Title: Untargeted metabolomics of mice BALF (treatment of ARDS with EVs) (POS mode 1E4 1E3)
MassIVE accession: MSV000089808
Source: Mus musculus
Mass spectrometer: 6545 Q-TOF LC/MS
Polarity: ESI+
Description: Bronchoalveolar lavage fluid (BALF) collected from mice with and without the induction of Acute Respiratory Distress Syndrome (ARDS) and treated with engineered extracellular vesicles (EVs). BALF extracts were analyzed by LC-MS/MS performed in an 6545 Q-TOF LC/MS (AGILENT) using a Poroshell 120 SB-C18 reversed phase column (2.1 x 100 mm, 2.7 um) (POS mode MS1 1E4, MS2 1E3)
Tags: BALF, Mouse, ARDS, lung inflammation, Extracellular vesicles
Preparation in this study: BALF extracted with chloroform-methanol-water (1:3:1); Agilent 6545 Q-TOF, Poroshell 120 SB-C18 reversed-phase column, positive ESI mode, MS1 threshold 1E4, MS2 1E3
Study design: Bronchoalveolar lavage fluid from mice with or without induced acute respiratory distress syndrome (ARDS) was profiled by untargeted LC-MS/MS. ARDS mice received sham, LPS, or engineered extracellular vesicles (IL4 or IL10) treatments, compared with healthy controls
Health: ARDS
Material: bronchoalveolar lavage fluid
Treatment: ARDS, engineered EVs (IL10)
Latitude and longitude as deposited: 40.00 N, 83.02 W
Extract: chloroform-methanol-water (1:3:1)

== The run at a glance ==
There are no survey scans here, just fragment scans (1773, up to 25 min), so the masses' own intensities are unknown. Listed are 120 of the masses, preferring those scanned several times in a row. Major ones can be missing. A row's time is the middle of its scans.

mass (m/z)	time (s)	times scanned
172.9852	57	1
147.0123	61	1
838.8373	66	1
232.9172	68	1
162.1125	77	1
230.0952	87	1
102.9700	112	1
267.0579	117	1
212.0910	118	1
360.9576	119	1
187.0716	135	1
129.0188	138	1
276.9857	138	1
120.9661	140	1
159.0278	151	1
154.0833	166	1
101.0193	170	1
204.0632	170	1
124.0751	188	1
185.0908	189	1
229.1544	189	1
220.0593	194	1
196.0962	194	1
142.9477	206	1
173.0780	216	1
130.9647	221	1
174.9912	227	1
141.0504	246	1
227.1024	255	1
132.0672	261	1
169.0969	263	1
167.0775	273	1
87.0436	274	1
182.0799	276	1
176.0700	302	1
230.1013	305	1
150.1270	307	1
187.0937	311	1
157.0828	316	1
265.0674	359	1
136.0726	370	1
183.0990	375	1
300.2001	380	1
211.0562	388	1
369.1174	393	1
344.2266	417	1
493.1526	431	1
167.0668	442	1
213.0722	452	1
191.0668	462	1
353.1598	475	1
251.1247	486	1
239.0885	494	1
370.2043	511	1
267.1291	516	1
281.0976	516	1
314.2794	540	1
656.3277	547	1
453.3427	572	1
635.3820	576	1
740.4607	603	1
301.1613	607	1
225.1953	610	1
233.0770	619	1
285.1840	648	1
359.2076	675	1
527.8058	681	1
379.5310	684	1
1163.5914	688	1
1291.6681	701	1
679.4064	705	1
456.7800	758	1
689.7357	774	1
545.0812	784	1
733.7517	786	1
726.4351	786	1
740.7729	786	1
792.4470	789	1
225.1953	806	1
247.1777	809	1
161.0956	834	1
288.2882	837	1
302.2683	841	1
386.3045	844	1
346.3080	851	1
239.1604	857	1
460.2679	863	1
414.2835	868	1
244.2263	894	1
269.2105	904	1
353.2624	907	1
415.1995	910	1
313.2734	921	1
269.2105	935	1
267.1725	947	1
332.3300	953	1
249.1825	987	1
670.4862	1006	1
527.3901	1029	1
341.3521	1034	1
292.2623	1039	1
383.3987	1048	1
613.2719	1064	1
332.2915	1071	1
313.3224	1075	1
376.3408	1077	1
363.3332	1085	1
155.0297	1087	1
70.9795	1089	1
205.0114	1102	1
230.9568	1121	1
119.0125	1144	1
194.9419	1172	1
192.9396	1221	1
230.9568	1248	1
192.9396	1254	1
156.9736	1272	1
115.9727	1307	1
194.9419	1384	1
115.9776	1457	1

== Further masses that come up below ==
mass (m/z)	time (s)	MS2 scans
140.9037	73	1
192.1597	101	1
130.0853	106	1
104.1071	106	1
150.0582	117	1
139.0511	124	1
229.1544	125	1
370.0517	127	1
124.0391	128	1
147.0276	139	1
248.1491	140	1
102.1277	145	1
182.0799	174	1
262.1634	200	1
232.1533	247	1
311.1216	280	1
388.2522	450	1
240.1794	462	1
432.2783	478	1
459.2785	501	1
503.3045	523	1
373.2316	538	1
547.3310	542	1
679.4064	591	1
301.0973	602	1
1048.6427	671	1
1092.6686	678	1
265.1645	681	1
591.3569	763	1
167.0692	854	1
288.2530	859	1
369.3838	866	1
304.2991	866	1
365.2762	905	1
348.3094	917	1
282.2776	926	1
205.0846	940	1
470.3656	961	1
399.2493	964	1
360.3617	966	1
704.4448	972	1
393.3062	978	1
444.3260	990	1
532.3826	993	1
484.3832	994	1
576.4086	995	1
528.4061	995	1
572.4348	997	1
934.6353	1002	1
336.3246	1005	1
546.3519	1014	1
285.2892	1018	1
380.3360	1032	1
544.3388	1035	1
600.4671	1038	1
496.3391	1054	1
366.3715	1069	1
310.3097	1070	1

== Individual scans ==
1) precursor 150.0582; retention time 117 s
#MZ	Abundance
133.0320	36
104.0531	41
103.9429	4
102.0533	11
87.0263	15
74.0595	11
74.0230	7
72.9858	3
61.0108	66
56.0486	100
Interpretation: [M+H]+ of Methionine (C5H11NO2S); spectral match. CSCCC(N)C(=O)O. Belongs to Organic acids and derivatives / Carboxylic acids and derivatives.

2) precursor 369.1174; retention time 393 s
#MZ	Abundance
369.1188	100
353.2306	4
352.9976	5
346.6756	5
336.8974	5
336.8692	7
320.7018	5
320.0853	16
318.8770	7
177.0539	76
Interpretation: Tentatively 3-O-Feruloylquinic acid, COc1cc(C=CC(=O)OC2CC(O)(C(=O)O)CC(O)C2O)ccc1O or a related isomer (C17H20O9, [M+H]+). This ion alone may not settle the call.

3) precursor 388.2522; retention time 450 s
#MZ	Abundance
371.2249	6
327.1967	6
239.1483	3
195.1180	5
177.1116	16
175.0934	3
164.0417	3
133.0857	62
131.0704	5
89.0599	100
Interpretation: Likely Octaethylene glycol, OCCOCCOCCOCCOCCOCCOCCOCCO (C16H34O9, [M+NH4]+). Likely class: Organooxygen compounds.
Possible structures for C16H34O9 [M+NH4]+ (probability): Octaethylene glycol, OCCOCCOCCOCCOCCOCCOCCOCCO, p=87%; none of these, p=13%

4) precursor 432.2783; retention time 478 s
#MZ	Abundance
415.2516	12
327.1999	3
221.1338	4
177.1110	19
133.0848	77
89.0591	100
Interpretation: Fragment formulas: 133.0848 C6H13O3+, 89.0591 C4H9O2+. Likely Nonaethylene glycol, OCCOCCOCCOCCOCCOCCOCCOCCOCCO (C18H38O10, [M+NH4]+). Likely class: Organooxygen compounds.
Possible structures for C18H38O10 [M+NH4]+ (probability): Nonaethylene glycol, OCCOCCOCCOCCOCCOCCOCCOCCOCCO, p=88%; none of these, p=12%

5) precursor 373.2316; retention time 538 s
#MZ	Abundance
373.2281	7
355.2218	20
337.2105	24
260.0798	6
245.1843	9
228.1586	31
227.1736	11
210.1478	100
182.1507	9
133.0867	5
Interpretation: Tentatively O=C(O)CCCCC(=O)NCCCCCCNC(=O)CCCCC(=O)O (C18H32N2O6, [M+H]+).
Possible structures for C18H32N2O6 [M+H]+ (probability): O=C(O)CCCCC(=O)NCCCCCCNC(=O)CCCCC(=O)O, p=65%; CC1(C)OC(=O)N(CCCCCCN2C(=O)OC(C)(C)C2(C)O)C1(C)O, p=4%; none of these, p=31%

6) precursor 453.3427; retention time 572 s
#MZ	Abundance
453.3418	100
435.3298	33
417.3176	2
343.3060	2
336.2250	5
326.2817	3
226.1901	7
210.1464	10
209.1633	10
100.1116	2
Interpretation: Tentatively O=C1CCCCC(=O)NCCCCCCNC(=O)CCCCC(=O)NCCCCCCN1 (C24H44N4O4, [M+H]+). Likely class: Lactams.
Possible structures for C24H44N4O4 [M+H]+ (probability): O=C1CCCCC(=O)NCCCCCCNC(=O)CCCCC(=O)NCCCCCCN1, p=63%; O=C1CCCCCNC(=O)CCCCCNC(=O)CCCCCNC(=O)CCCCCN1, p=8%; none of these, p=29%

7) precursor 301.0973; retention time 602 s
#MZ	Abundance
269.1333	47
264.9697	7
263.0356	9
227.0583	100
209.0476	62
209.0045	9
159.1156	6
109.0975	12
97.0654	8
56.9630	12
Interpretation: Tentatively Irloxacin, CCn1cc(C(=O)O)c(=O)c2cc(F)c(-n3cccc3)cc21 (C16H13FN2O3, [M+H]+).
Possible structures for C16H13FN2O3 [M+H]+ (probability): Irloxacin, CCn1cc(C(=O)O)c(=O)c2cc(F)c(-n3cccc3)cc21, p=58%; none of these, p=42%

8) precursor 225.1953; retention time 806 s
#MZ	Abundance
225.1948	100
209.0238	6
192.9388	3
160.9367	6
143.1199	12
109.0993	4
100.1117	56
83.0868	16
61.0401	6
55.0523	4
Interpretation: Tentatively Dicyclohexylurea, O=C(NC1CCCCC1)NC1CCCCC1 (C13H24N2O, [M+H]+). A better scan would help confirm this.
Possible structures for C13H24N2O [M+H]+ (probability): Dicyclohexylurea, O=C(NC1CCCCC1)NC1CCCCC1, p=54%; none of these, p=46%

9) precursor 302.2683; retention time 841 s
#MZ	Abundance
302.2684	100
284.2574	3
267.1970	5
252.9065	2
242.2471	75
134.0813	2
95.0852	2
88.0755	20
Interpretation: Tentatively 3-[dodecyl(2-hydroxyethyl)amino]propanoic acid, CCCCCCCCCCCCN(CCO)CCC(=O)O or a related isomer (C17H35NO3, [M+H]+).

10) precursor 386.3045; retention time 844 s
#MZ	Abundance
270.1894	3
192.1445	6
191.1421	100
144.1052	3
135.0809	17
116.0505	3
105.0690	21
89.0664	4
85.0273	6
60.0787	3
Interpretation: Tentatively 2,2'-Methylenebis(6-tert-butyl-4-ethylphenol), CCc1cc(Cc2cc(CC)cc(C(C)(C)C)c2O)c(O)c(C(C)(C)C)c1 (C25H36O2, [M+NH4]+).
Possible structures for C25H36O2 [M+NH4]+ (probability): 2,2'-Methylenebis(6-tert-butyl-4-ethylphenol), CCc1cc(Cc2cc(CC)cc(C(C)(C)C)c2O)c(O)c(C(C)(C)C)c1, p=50%; COc1c(Cc2cc(C)cc(C(C)(C)C)c2OC)cc(C)cc1C(C)(C)C, p=16%; none of these, p=34%

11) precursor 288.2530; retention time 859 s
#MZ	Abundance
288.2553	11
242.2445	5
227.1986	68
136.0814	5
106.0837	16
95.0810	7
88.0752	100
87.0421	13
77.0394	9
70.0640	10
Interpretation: [M+H]+ of C16H33NO3: Lauryl diethanolamide, CCCCCCCCCCCC(=O)N(CCO)CCO, or an isomer much like it. Likely class: Fatty Acyls. A better scan would help confirm this.
Possible structures for C16H33NO3 [M+H]+ (probability): Lauryl diethanolamide, CCCCCCCCCCCC(=O)N(CCO)CCO, p=14%; none of these, p=86%

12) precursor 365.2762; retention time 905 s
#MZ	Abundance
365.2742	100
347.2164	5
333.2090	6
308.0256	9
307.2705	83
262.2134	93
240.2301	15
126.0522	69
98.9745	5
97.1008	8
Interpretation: Assigned ions: 307.2705 C17H36N2NaO+, 262.2134 C15H29NNaO+, 240.2301 C15H30NO+, 126.0522 C4H9NNaO2+. [M+Na]+ of C19H38N2O3: Lauramidopropyl betaine, CCCCCCCCCCCC(=O)NCCC[N+](C)(C)CC(=O)[O-], or an isomer much like it. Likely class: Carboxylic acids and derivatives.

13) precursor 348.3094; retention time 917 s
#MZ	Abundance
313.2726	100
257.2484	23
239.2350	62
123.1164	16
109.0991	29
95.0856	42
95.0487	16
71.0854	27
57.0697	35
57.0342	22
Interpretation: Fragment formulas: 313.2726 C19H37O3+, 257.2484 C16H33O2+, 239.2350 C16H31O+, 123.1164 C9H15+, 95.0856 C7H11+, 71.0854 C5H11+. [M+NH4]+ of C19H38O4. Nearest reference: MG 16:0; the fit is partial. The spectrum gives chain length, not branching or attachment site.

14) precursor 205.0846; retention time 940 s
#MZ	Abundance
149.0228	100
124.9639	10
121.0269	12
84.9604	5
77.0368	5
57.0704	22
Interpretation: Likely Monobutyl phthalate, CCCCOC(=O)c1ccccc1C(=O)O (C12H14O4, [M+H-H2O]+). Likely class: Benzene and substituted derivatives.
Possible structures for C12H14O4 [M+H-H2O]+ (probability): Monobutyl phthalate, CCCCOC(=O)c1ccccc1C(=O)O, p=81%; none of these, p=19%

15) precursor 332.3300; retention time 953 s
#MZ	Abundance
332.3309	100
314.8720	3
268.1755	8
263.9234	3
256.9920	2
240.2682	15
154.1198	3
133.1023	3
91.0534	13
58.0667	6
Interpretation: Tentatively Benzyl-dimethyl-tetradecylammonium, CCCCCCCCCCCCCC[N+](C)(C)Cc1ccccc1 or a related isomer (C23H42N, [M]+).

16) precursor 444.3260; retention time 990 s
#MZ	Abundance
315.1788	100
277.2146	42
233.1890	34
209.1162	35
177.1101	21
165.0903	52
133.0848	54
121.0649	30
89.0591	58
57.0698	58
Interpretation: Peaks explained: 315.1788 C16H27O6+, 233.1890 C16H25O+, 209.1162 C12H17O3+, 165.0903 C10H13O2+, 121.0649 C8H9O+, 57.0698 C4H9+. Likely CC(C)(C)CC(C)(C)c1ccc(OCCOCCOCCOCCOCCO)cc1 (C24H42O6, [M+NH4]+).
Possible structures for C24H42O6 [M+NH4]+ (probability): CC(C)(C)CC(C)(C)c1ccc(OCCOCCOCCOCCOCCO)cc1, p=76%; none of these, p=24%

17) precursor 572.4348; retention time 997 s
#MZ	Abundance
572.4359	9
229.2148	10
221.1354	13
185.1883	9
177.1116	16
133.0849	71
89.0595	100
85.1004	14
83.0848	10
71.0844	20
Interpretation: Tentatively CCCCCCCCCCOCCOCCOCCOCCOCCOCCOCCOCCOCCO or a related isomer (C28H58O10, [M+NH4]+).

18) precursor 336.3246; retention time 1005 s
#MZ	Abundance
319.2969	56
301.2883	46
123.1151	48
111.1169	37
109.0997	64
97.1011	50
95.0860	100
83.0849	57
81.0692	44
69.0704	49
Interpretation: A weak lead: FA 22:2 amide, C22H41NO, [M+H]+.

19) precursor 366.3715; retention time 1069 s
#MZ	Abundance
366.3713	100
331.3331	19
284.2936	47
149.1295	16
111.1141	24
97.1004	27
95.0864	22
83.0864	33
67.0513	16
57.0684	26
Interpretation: A weak lead: FA 24:1 amide, C24H47NO, [M+H]+.

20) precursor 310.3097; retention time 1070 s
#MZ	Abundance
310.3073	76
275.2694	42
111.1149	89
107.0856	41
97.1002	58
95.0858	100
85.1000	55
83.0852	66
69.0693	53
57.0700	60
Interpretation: Fragments: 95.0858 C7H11+, 83.0852 C6H11+. Probably FA 20:1 amide, C20H39NO, as [M+H]+.

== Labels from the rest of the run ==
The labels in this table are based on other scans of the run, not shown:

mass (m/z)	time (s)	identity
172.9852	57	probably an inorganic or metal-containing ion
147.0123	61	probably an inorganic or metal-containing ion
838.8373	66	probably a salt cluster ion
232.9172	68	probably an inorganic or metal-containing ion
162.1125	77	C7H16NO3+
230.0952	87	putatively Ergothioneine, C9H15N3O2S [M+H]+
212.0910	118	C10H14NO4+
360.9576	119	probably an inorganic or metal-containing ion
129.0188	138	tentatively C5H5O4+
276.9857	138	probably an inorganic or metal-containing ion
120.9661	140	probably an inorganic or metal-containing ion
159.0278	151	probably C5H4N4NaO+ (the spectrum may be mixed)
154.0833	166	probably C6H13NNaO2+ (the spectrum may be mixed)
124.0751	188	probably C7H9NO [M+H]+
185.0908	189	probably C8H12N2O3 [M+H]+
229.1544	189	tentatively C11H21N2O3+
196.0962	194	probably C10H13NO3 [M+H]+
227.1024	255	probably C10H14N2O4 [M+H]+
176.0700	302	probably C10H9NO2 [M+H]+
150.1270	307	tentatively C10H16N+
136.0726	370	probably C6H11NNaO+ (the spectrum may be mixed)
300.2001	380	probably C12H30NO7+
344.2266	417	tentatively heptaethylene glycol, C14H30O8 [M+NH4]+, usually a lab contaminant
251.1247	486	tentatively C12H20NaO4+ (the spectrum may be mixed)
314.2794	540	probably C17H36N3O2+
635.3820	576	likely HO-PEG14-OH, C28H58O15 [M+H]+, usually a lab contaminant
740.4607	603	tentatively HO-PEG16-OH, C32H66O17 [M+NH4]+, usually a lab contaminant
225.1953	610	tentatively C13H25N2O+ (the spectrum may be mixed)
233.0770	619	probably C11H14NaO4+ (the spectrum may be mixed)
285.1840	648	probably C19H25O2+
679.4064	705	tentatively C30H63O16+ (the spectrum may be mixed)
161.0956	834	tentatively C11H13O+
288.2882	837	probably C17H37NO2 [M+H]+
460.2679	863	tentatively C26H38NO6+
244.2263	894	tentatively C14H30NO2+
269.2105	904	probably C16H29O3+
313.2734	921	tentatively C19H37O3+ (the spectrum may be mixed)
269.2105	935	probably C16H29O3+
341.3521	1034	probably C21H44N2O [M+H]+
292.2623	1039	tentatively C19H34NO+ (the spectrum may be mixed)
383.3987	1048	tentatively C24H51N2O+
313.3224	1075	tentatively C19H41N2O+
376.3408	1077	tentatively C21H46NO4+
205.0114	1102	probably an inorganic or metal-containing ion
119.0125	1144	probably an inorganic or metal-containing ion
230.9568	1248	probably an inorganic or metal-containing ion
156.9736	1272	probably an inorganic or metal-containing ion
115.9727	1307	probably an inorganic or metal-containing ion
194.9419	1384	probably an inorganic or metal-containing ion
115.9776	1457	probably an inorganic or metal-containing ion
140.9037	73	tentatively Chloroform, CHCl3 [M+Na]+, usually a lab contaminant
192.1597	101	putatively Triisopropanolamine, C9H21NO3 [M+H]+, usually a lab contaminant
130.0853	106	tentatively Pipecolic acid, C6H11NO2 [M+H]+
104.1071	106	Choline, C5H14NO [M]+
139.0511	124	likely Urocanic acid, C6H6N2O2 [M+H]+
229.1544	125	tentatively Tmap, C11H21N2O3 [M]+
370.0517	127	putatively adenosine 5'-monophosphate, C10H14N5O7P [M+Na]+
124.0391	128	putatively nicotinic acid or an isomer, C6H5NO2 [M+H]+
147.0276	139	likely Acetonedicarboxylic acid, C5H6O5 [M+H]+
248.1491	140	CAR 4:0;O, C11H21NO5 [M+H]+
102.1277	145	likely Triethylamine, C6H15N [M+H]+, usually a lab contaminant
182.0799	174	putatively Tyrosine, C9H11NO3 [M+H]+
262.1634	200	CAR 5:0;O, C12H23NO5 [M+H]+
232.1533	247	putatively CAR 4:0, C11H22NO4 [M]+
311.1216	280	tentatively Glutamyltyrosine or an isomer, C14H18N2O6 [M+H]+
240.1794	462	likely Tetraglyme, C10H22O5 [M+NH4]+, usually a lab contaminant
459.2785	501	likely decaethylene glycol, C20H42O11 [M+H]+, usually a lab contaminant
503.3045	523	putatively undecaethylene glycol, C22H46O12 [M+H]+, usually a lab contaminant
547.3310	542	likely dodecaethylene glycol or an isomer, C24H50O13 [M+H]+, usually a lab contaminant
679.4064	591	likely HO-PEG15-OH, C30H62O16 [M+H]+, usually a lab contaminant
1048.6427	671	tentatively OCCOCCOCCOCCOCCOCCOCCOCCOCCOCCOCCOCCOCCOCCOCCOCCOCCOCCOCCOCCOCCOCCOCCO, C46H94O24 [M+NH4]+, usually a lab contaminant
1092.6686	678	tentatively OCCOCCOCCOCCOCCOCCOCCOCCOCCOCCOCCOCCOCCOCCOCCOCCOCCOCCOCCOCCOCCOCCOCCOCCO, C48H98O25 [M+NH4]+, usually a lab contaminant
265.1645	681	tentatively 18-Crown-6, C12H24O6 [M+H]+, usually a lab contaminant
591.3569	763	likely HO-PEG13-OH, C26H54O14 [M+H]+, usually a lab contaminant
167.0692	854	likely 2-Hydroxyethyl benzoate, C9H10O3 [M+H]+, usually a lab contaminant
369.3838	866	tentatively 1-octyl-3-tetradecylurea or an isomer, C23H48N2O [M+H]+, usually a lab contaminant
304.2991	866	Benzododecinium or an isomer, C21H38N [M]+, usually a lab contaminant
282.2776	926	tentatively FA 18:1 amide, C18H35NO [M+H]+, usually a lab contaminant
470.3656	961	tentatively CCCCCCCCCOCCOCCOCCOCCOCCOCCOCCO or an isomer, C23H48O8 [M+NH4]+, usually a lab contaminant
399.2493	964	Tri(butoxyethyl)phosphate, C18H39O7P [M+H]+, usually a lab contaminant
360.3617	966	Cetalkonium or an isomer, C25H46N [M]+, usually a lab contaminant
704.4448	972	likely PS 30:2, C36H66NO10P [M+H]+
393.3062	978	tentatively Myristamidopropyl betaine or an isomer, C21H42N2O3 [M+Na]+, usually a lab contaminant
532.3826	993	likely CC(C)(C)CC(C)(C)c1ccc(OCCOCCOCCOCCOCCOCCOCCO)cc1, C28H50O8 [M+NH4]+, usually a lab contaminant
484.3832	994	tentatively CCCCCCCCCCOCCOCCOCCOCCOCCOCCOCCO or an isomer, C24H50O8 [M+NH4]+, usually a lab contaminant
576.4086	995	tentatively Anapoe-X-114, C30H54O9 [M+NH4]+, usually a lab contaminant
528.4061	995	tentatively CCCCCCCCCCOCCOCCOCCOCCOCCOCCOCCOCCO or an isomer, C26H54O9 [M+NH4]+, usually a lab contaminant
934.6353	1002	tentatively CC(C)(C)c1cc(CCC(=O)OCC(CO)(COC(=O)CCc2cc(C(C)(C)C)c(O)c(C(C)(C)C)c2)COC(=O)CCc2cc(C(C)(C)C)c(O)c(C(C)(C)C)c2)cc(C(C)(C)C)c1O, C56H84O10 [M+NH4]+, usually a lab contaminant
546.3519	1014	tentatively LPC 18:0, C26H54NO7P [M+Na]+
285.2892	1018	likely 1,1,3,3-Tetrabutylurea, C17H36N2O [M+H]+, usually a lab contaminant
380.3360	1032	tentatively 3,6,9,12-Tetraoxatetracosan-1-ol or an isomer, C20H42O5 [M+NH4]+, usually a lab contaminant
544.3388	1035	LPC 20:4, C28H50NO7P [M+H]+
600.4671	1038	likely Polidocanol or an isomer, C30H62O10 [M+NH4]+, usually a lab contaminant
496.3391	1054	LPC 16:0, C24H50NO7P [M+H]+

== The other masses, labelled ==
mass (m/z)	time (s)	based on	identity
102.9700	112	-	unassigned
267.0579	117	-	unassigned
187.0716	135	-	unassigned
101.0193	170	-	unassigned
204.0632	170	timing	probably [M+Na]+ of the molecule that gives 182.0799 (putatively Tyrosine)
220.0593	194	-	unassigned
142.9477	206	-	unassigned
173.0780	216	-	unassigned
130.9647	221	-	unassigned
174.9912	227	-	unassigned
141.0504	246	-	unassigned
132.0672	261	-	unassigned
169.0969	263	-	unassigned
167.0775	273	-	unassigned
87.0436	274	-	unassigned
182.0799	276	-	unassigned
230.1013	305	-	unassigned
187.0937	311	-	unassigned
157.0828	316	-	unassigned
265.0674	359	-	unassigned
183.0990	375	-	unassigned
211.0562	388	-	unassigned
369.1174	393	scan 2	tentatively 3-O-Feruloylquinic acid or an isomer, C17H20O9 [M+H]+
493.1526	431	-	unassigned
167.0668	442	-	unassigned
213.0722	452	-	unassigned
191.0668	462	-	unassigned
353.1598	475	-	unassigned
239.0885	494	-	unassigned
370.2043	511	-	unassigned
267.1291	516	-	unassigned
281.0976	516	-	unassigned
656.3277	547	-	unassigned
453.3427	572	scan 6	tentatively O=C1CCCCC(=O)NCCCCCCNC(=O)CCCCC(=O)NCCCCCCN1, C24H44N4O4 [M+H]+, usually a lab contaminant
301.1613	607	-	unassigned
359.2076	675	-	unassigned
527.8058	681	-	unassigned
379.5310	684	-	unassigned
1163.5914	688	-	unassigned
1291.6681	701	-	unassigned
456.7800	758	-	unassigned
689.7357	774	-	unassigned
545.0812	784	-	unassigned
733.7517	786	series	probably a PEG-type polymer or detergent, in a series with steps of C2H4O
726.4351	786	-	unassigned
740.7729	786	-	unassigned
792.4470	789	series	probably a PEG-type polymer or detergent, in a series with steps of C2H4O
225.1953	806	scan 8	tentatively Dicyclohexylurea, C13H24N2O [M+H]+, usually a lab contaminant
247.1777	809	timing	probably [M+Na]+ of the molecule that gives 225.1953 (tentatively Dicyclohexylurea), usually a lab contaminant
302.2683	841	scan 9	tentatively 3-[dodecyl(2-hydroxyethyl)amino]propanoic acid or an isomer, C17H35NO3 [M+H]+, usually a lab contaminant
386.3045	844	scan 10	tentatively 2,2'-Methylenebis(6-tert-butyl-4-ethylphenol), C25H36O2 [M+NH4]+, usually a lab contaminant
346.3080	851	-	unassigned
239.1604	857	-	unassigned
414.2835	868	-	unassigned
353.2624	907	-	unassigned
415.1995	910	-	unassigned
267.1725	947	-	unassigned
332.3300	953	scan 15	tentatively Benzyl-dimethyl-tetradecylammonium or an isomer, C23H42N [M]+, usually a lab contaminant
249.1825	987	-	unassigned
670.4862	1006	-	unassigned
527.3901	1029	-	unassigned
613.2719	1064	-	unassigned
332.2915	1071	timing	probably [M+Na]+ of the molecule that gives 310.3097 (likely FA 20:1 amide)
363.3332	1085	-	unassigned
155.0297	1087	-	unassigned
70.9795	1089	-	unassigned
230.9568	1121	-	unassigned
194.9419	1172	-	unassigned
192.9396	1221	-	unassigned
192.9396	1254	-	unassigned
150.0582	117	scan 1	putatively Methionine, C5H11NO2S [M+H]+
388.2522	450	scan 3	likely Octaethylene glycol, C16H34O9 [M+NH4]+, usually a lab contaminant
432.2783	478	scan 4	likely Nonaethylene glycol, C18H38O10 [M+NH4]+, usually a lab contaminant
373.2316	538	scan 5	tentatively O=C(O)CCCCC(=O)NCCCCCCNC(=O)CCCCC(=O)O, C18H32N2O6 [M+H]+, usually a lab contaminant
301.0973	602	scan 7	tentatively Irloxacin, C16H13FN2O3 [M+H]+
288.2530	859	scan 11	likely Lauryl diethanolamide or an isomer, C16H33NO3 [M+H]+, usually a lab contaminant
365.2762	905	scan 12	Lauramidopropyl betaine or an isomer, C19H38N2O3 [M+Na]+, usually a lab contaminant
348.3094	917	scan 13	tentatively MG 16:0 or an isomer, C19H38O4 [M+NH4]+
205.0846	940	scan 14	likely Monobutyl phthalate, C12H14O4 [M+H-H2O]+, usually a lab contaminant
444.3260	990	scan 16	likely CC(C)(C)CC(C)(C)c1ccc(OCCOCCOCCOCCOCCO)cc1, C24H42O6 [M+NH4]+, usually a lab contaminant
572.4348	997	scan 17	tentatively CCCCCCCCCCOCCOCCOCCOCCOCCOCCOCCOCCOCCO or an isomer, C28H58O10 [M+NH4]+, usually a lab contaminant
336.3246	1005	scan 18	tentatively FA 22:2 amide, C22H41NO [M+H]+, usually a lab contaminant
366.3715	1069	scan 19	tentatively FA 24:1 amide, C24H47NO [M+H]+, usually a lab contaminant
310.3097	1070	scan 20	likely FA 20:1 amide, C20H39NO [M+H]+

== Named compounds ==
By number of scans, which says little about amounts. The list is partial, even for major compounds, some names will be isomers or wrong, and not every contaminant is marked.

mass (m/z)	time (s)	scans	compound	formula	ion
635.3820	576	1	likely HO-PEG14-OH, usually a lab contaminant	C28H58O15	[M+H]+
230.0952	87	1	putatively Ergothioneine	C9H15N3O2S	[M+H]+
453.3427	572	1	tentatively O=C1CCCCC(=O)NCCCCCCNC(=O)CCCCC(=O)NCCCCCCN1, usually a lab contaminant	C24H44N4O4	[M+H]+
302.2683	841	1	tentatively 3-[dodecyl(2-hydroxyethyl)amino]propanoic acid or an isomer, usually a lab contaminant	C17H35NO3	[M+H]+
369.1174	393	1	tentatively 3-O-Feruloylquinic acid or an isomer	C17H20O9	[M+H]+
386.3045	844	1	tentatively 2,2'-Methylenebis(6-tert-butyl-4-ethylphenol), usually a lab contaminant	C25H36O2	[M+NH4]+
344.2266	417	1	tentatively heptaethylene glycol, usually a lab contaminant	C14H30O8	[M+NH4]+
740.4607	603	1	tentatively HO-PEG16-OH, usually a lab contaminant	C32H66O17	[M+NH4]+
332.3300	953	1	tentatively Benzyl-dimethyl-tetradecylammonium or an isomer, usually a lab contaminant	C23H42N	[M]+
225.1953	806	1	tentatively Dicyclohexylurea, usually a lab contaminant	C13H24N2O	[M+H]+
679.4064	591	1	likely HO-PEG15-OH, usually a lab contaminant	C30H62O16	[M+H]+
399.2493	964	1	Tri(butoxyethyl)phosphate, usually a lab contaminant	C18H39O7P	[M+H]+
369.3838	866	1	tentatively 1-octyl-3-tetradecylurea or an isomer, usually a lab contaminant	C23H48N2O	[M+H]+
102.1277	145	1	likely Triethylamine, usually a lab contaminant	C6H15N	[M+H]+
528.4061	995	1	tentatively CCCCCCCCCCOCCOCCOCCOCCOCCOCCOCCOCCO or an isomer, usually a lab contaminant	C26H54O9	[M+NH4]+
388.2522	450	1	likely Octaethylene glycol, usually a lab contaminant	C16H34O9	[M+NH4]+
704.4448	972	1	likely PS 30:2	C36H66NO10P	[M+H]+
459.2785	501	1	likely decaethylene glycol, usually a lab contaminant	C20H42O11	[M+H]+
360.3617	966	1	Cetalkonium or an isomer, usually a lab contaminant	C25H46N	[M]+
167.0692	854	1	likely 2-Hydroxyethyl benzoate, usually a lab contaminant	C9H10O3	[M+H]+
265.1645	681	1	tentatively 18-Crown-6, usually a lab contaminant	C12H24O6	[M+H]+
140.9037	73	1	tentatively Chloroform, usually a lab contaminant	CHCl3	[M+Na]+
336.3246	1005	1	tentatively FA 22:2 amide, usually a lab contaminant	C22H41NO	[M+H]+
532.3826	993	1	likely CC(C)(C)CC(C)(C)c1ccc(OCCOCCOCCOCCOCCOCCOCCO)cc1, usually a lab contaminant	C28H50O8	[M+NH4]+
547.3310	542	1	likely dodecaethylene glycol or an isomer, usually a lab contaminant	C24H50O13	[M+H]+
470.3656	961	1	tentatively CCCCCCCCCOCCOCCOCCOCCOCCOCCOCCO or an isomer, usually a lab contaminant	C23H48O8	[M+NH4]+
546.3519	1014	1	tentatively LPC 18:0	C26H54NO7P	[M+Na]+
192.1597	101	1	putatively Triisopropanolamine, usually a lab contaminant	C9H21NO3	[M+H]+
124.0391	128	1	putatively nicotinic acid or an isomer	C6H5NO2	[M+H]+
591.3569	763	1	likely HO-PEG13-OH, usually a lab contaminant	C26H54O14	[M+H]+
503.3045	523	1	putatively undecaethylene glycol, usually a lab contaminant	C22H46O12	[M+H]+
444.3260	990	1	likely CC(C)(C)CC(C)(C)c1ccc(OCCOCCOCCOCCOCCO)cc1, usually a lab contaminant	C24H42O6	[M+NH4]+
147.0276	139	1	likely Acetonedicarboxylic acid	C5H6O5	[M+H]+
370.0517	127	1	putatively adenosine 5'-monophosphate	C10H14N5O7P	[M+Na]+
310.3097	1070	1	likely FA 20:1 amide	C20H39NO	[M+H]+
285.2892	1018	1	likely 1,1,3,3-Tetrabutylurea, usually a lab contaminant	C17H36N2O	[M+H]+
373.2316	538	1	tentatively O=C(O)CCCCC(=O)NCCCCCCNC(=O)CCCCC(=O)O, usually a lab contaminant	C18H32N2O6	[M+H]+
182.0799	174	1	putatively Tyrosine	C9H11NO3	[M+H]+
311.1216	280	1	tentatively Glutamyltyrosine or an isomer	C14H18N2O6	[M+H]+
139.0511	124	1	likely Urocanic acid	C6H6N2O2	[M+H]+
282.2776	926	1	tentatively FA 18:1 amide, usually a lab contaminant	C18H35NO	[M+H]+
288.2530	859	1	likely Lauryl diethanolamide or an isomer, usually a lab contaminant	C16H33NO3	[M+H]+
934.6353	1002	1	tentatively CC(C)(C)c1cc(CCC(=O)OCC(CO)(COC(=O)CCc2cc(C(C)(C)C)c(O)c(C(C)(C)C)c2)COC(=O)CCc2cc(C(C)(C)C)c(O)c(C(C)(C)C)c2)cc(C(C)(C)C)c1O, usually a lab contaminant	C56H84O10	[M+NH4]+
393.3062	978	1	tentatively Myristamidopropyl betaine or an isomer, usually a lab contaminant	C21H42N2O3	[M+Na]+
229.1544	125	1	tentatively Tmap	C11H21N2O3	[M]+
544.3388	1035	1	LPC 20:4	C28H50NO7P	[M+H]+
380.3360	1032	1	tentatively 3,6,9,12-Tetraoxatetracosan-1-ol or an isomer, usually a lab contaminant	C20H42O5	[M+NH4]+
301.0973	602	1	tentatively Irloxacin	C16H13FN2O3	[M+H]+
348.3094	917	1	tentatively MG 16:0 or an isomer	C19H38O4	[M+NH4]+
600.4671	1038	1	likely Polidocanol or an isomer, usually a lab contaminant	C30H62O10	[M+NH4]+
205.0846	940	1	likely Monobutyl phthalate, usually a lab contaminant	C12H14O4	[M+H-H2O]+
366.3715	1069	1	tentatively FA 24:1 amide, usually a lab contaminant	C24H47NO	[M+H]+
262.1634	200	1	CAR 5:0;O	C12H23NO5	[M+H]+
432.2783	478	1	likely Nonaethylene glycol, usually a lab contaminant	C18H38O10	[M+NH4]+
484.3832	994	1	tentatively CCCCCCCCCCOCCOCCOCCOCCOCCOCCOCCO or an isomer, usually a lab contaminant	C24H50O8	[M+NH4]+
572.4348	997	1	tentatively CCCCCCCCCCOCCOCCOCCOCCOCCOCCOCCOCCOCCO or an isomer, usually a lab contaminant	C28H58O10	[M+NH4]+
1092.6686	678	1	tentatively OCCOCCOCCOCCOCCOCCOCCOCCOCCOCCOCCOCCOCCOCCOCCOCCOCCOCCOCCOCCOCCOCCOCCOCCO, usually a lab contaminant	C48H98O25	[M+NH4]+
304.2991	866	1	Benzododecinium or an isomer, usually a lab contaminant	C21H38N	[M]+
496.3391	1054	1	LPC 16:0	C24H50NO7P	[M+H]+
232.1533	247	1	putatively CAR 4:0	C11H22NO4	[M]+
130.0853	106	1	tentatively Pipecolic acid	C6H11NO2	[M+H]+
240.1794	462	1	likely Tetraglyme, usually a lab contaminant	C10H22O5	[M+NH4]+
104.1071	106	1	Choline	C5H14NO	[M]+
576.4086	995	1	tentatively Anapoe-X-114, usually a lab contaminant	C30H54O9	[M+NH4]+
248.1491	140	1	CAR 4:0;O	C11H21NO5	[M+H]+
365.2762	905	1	Lauramidopropyl betaine or an isomer, usually a lab contaminant	C19H38N2O3	[M+Na]+
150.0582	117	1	putatively Methionine	C5H11NO2S	[M+H]+
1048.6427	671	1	tentatively OCCOCCOCCOCCOCCOCCOCCOCCOCCOCCOCCOCCOCCOCCOCCOCCOCCOCCOCCOCCOCCOCCOCCO, usually a lab contaminant	C46H94O24	[M+NH4]+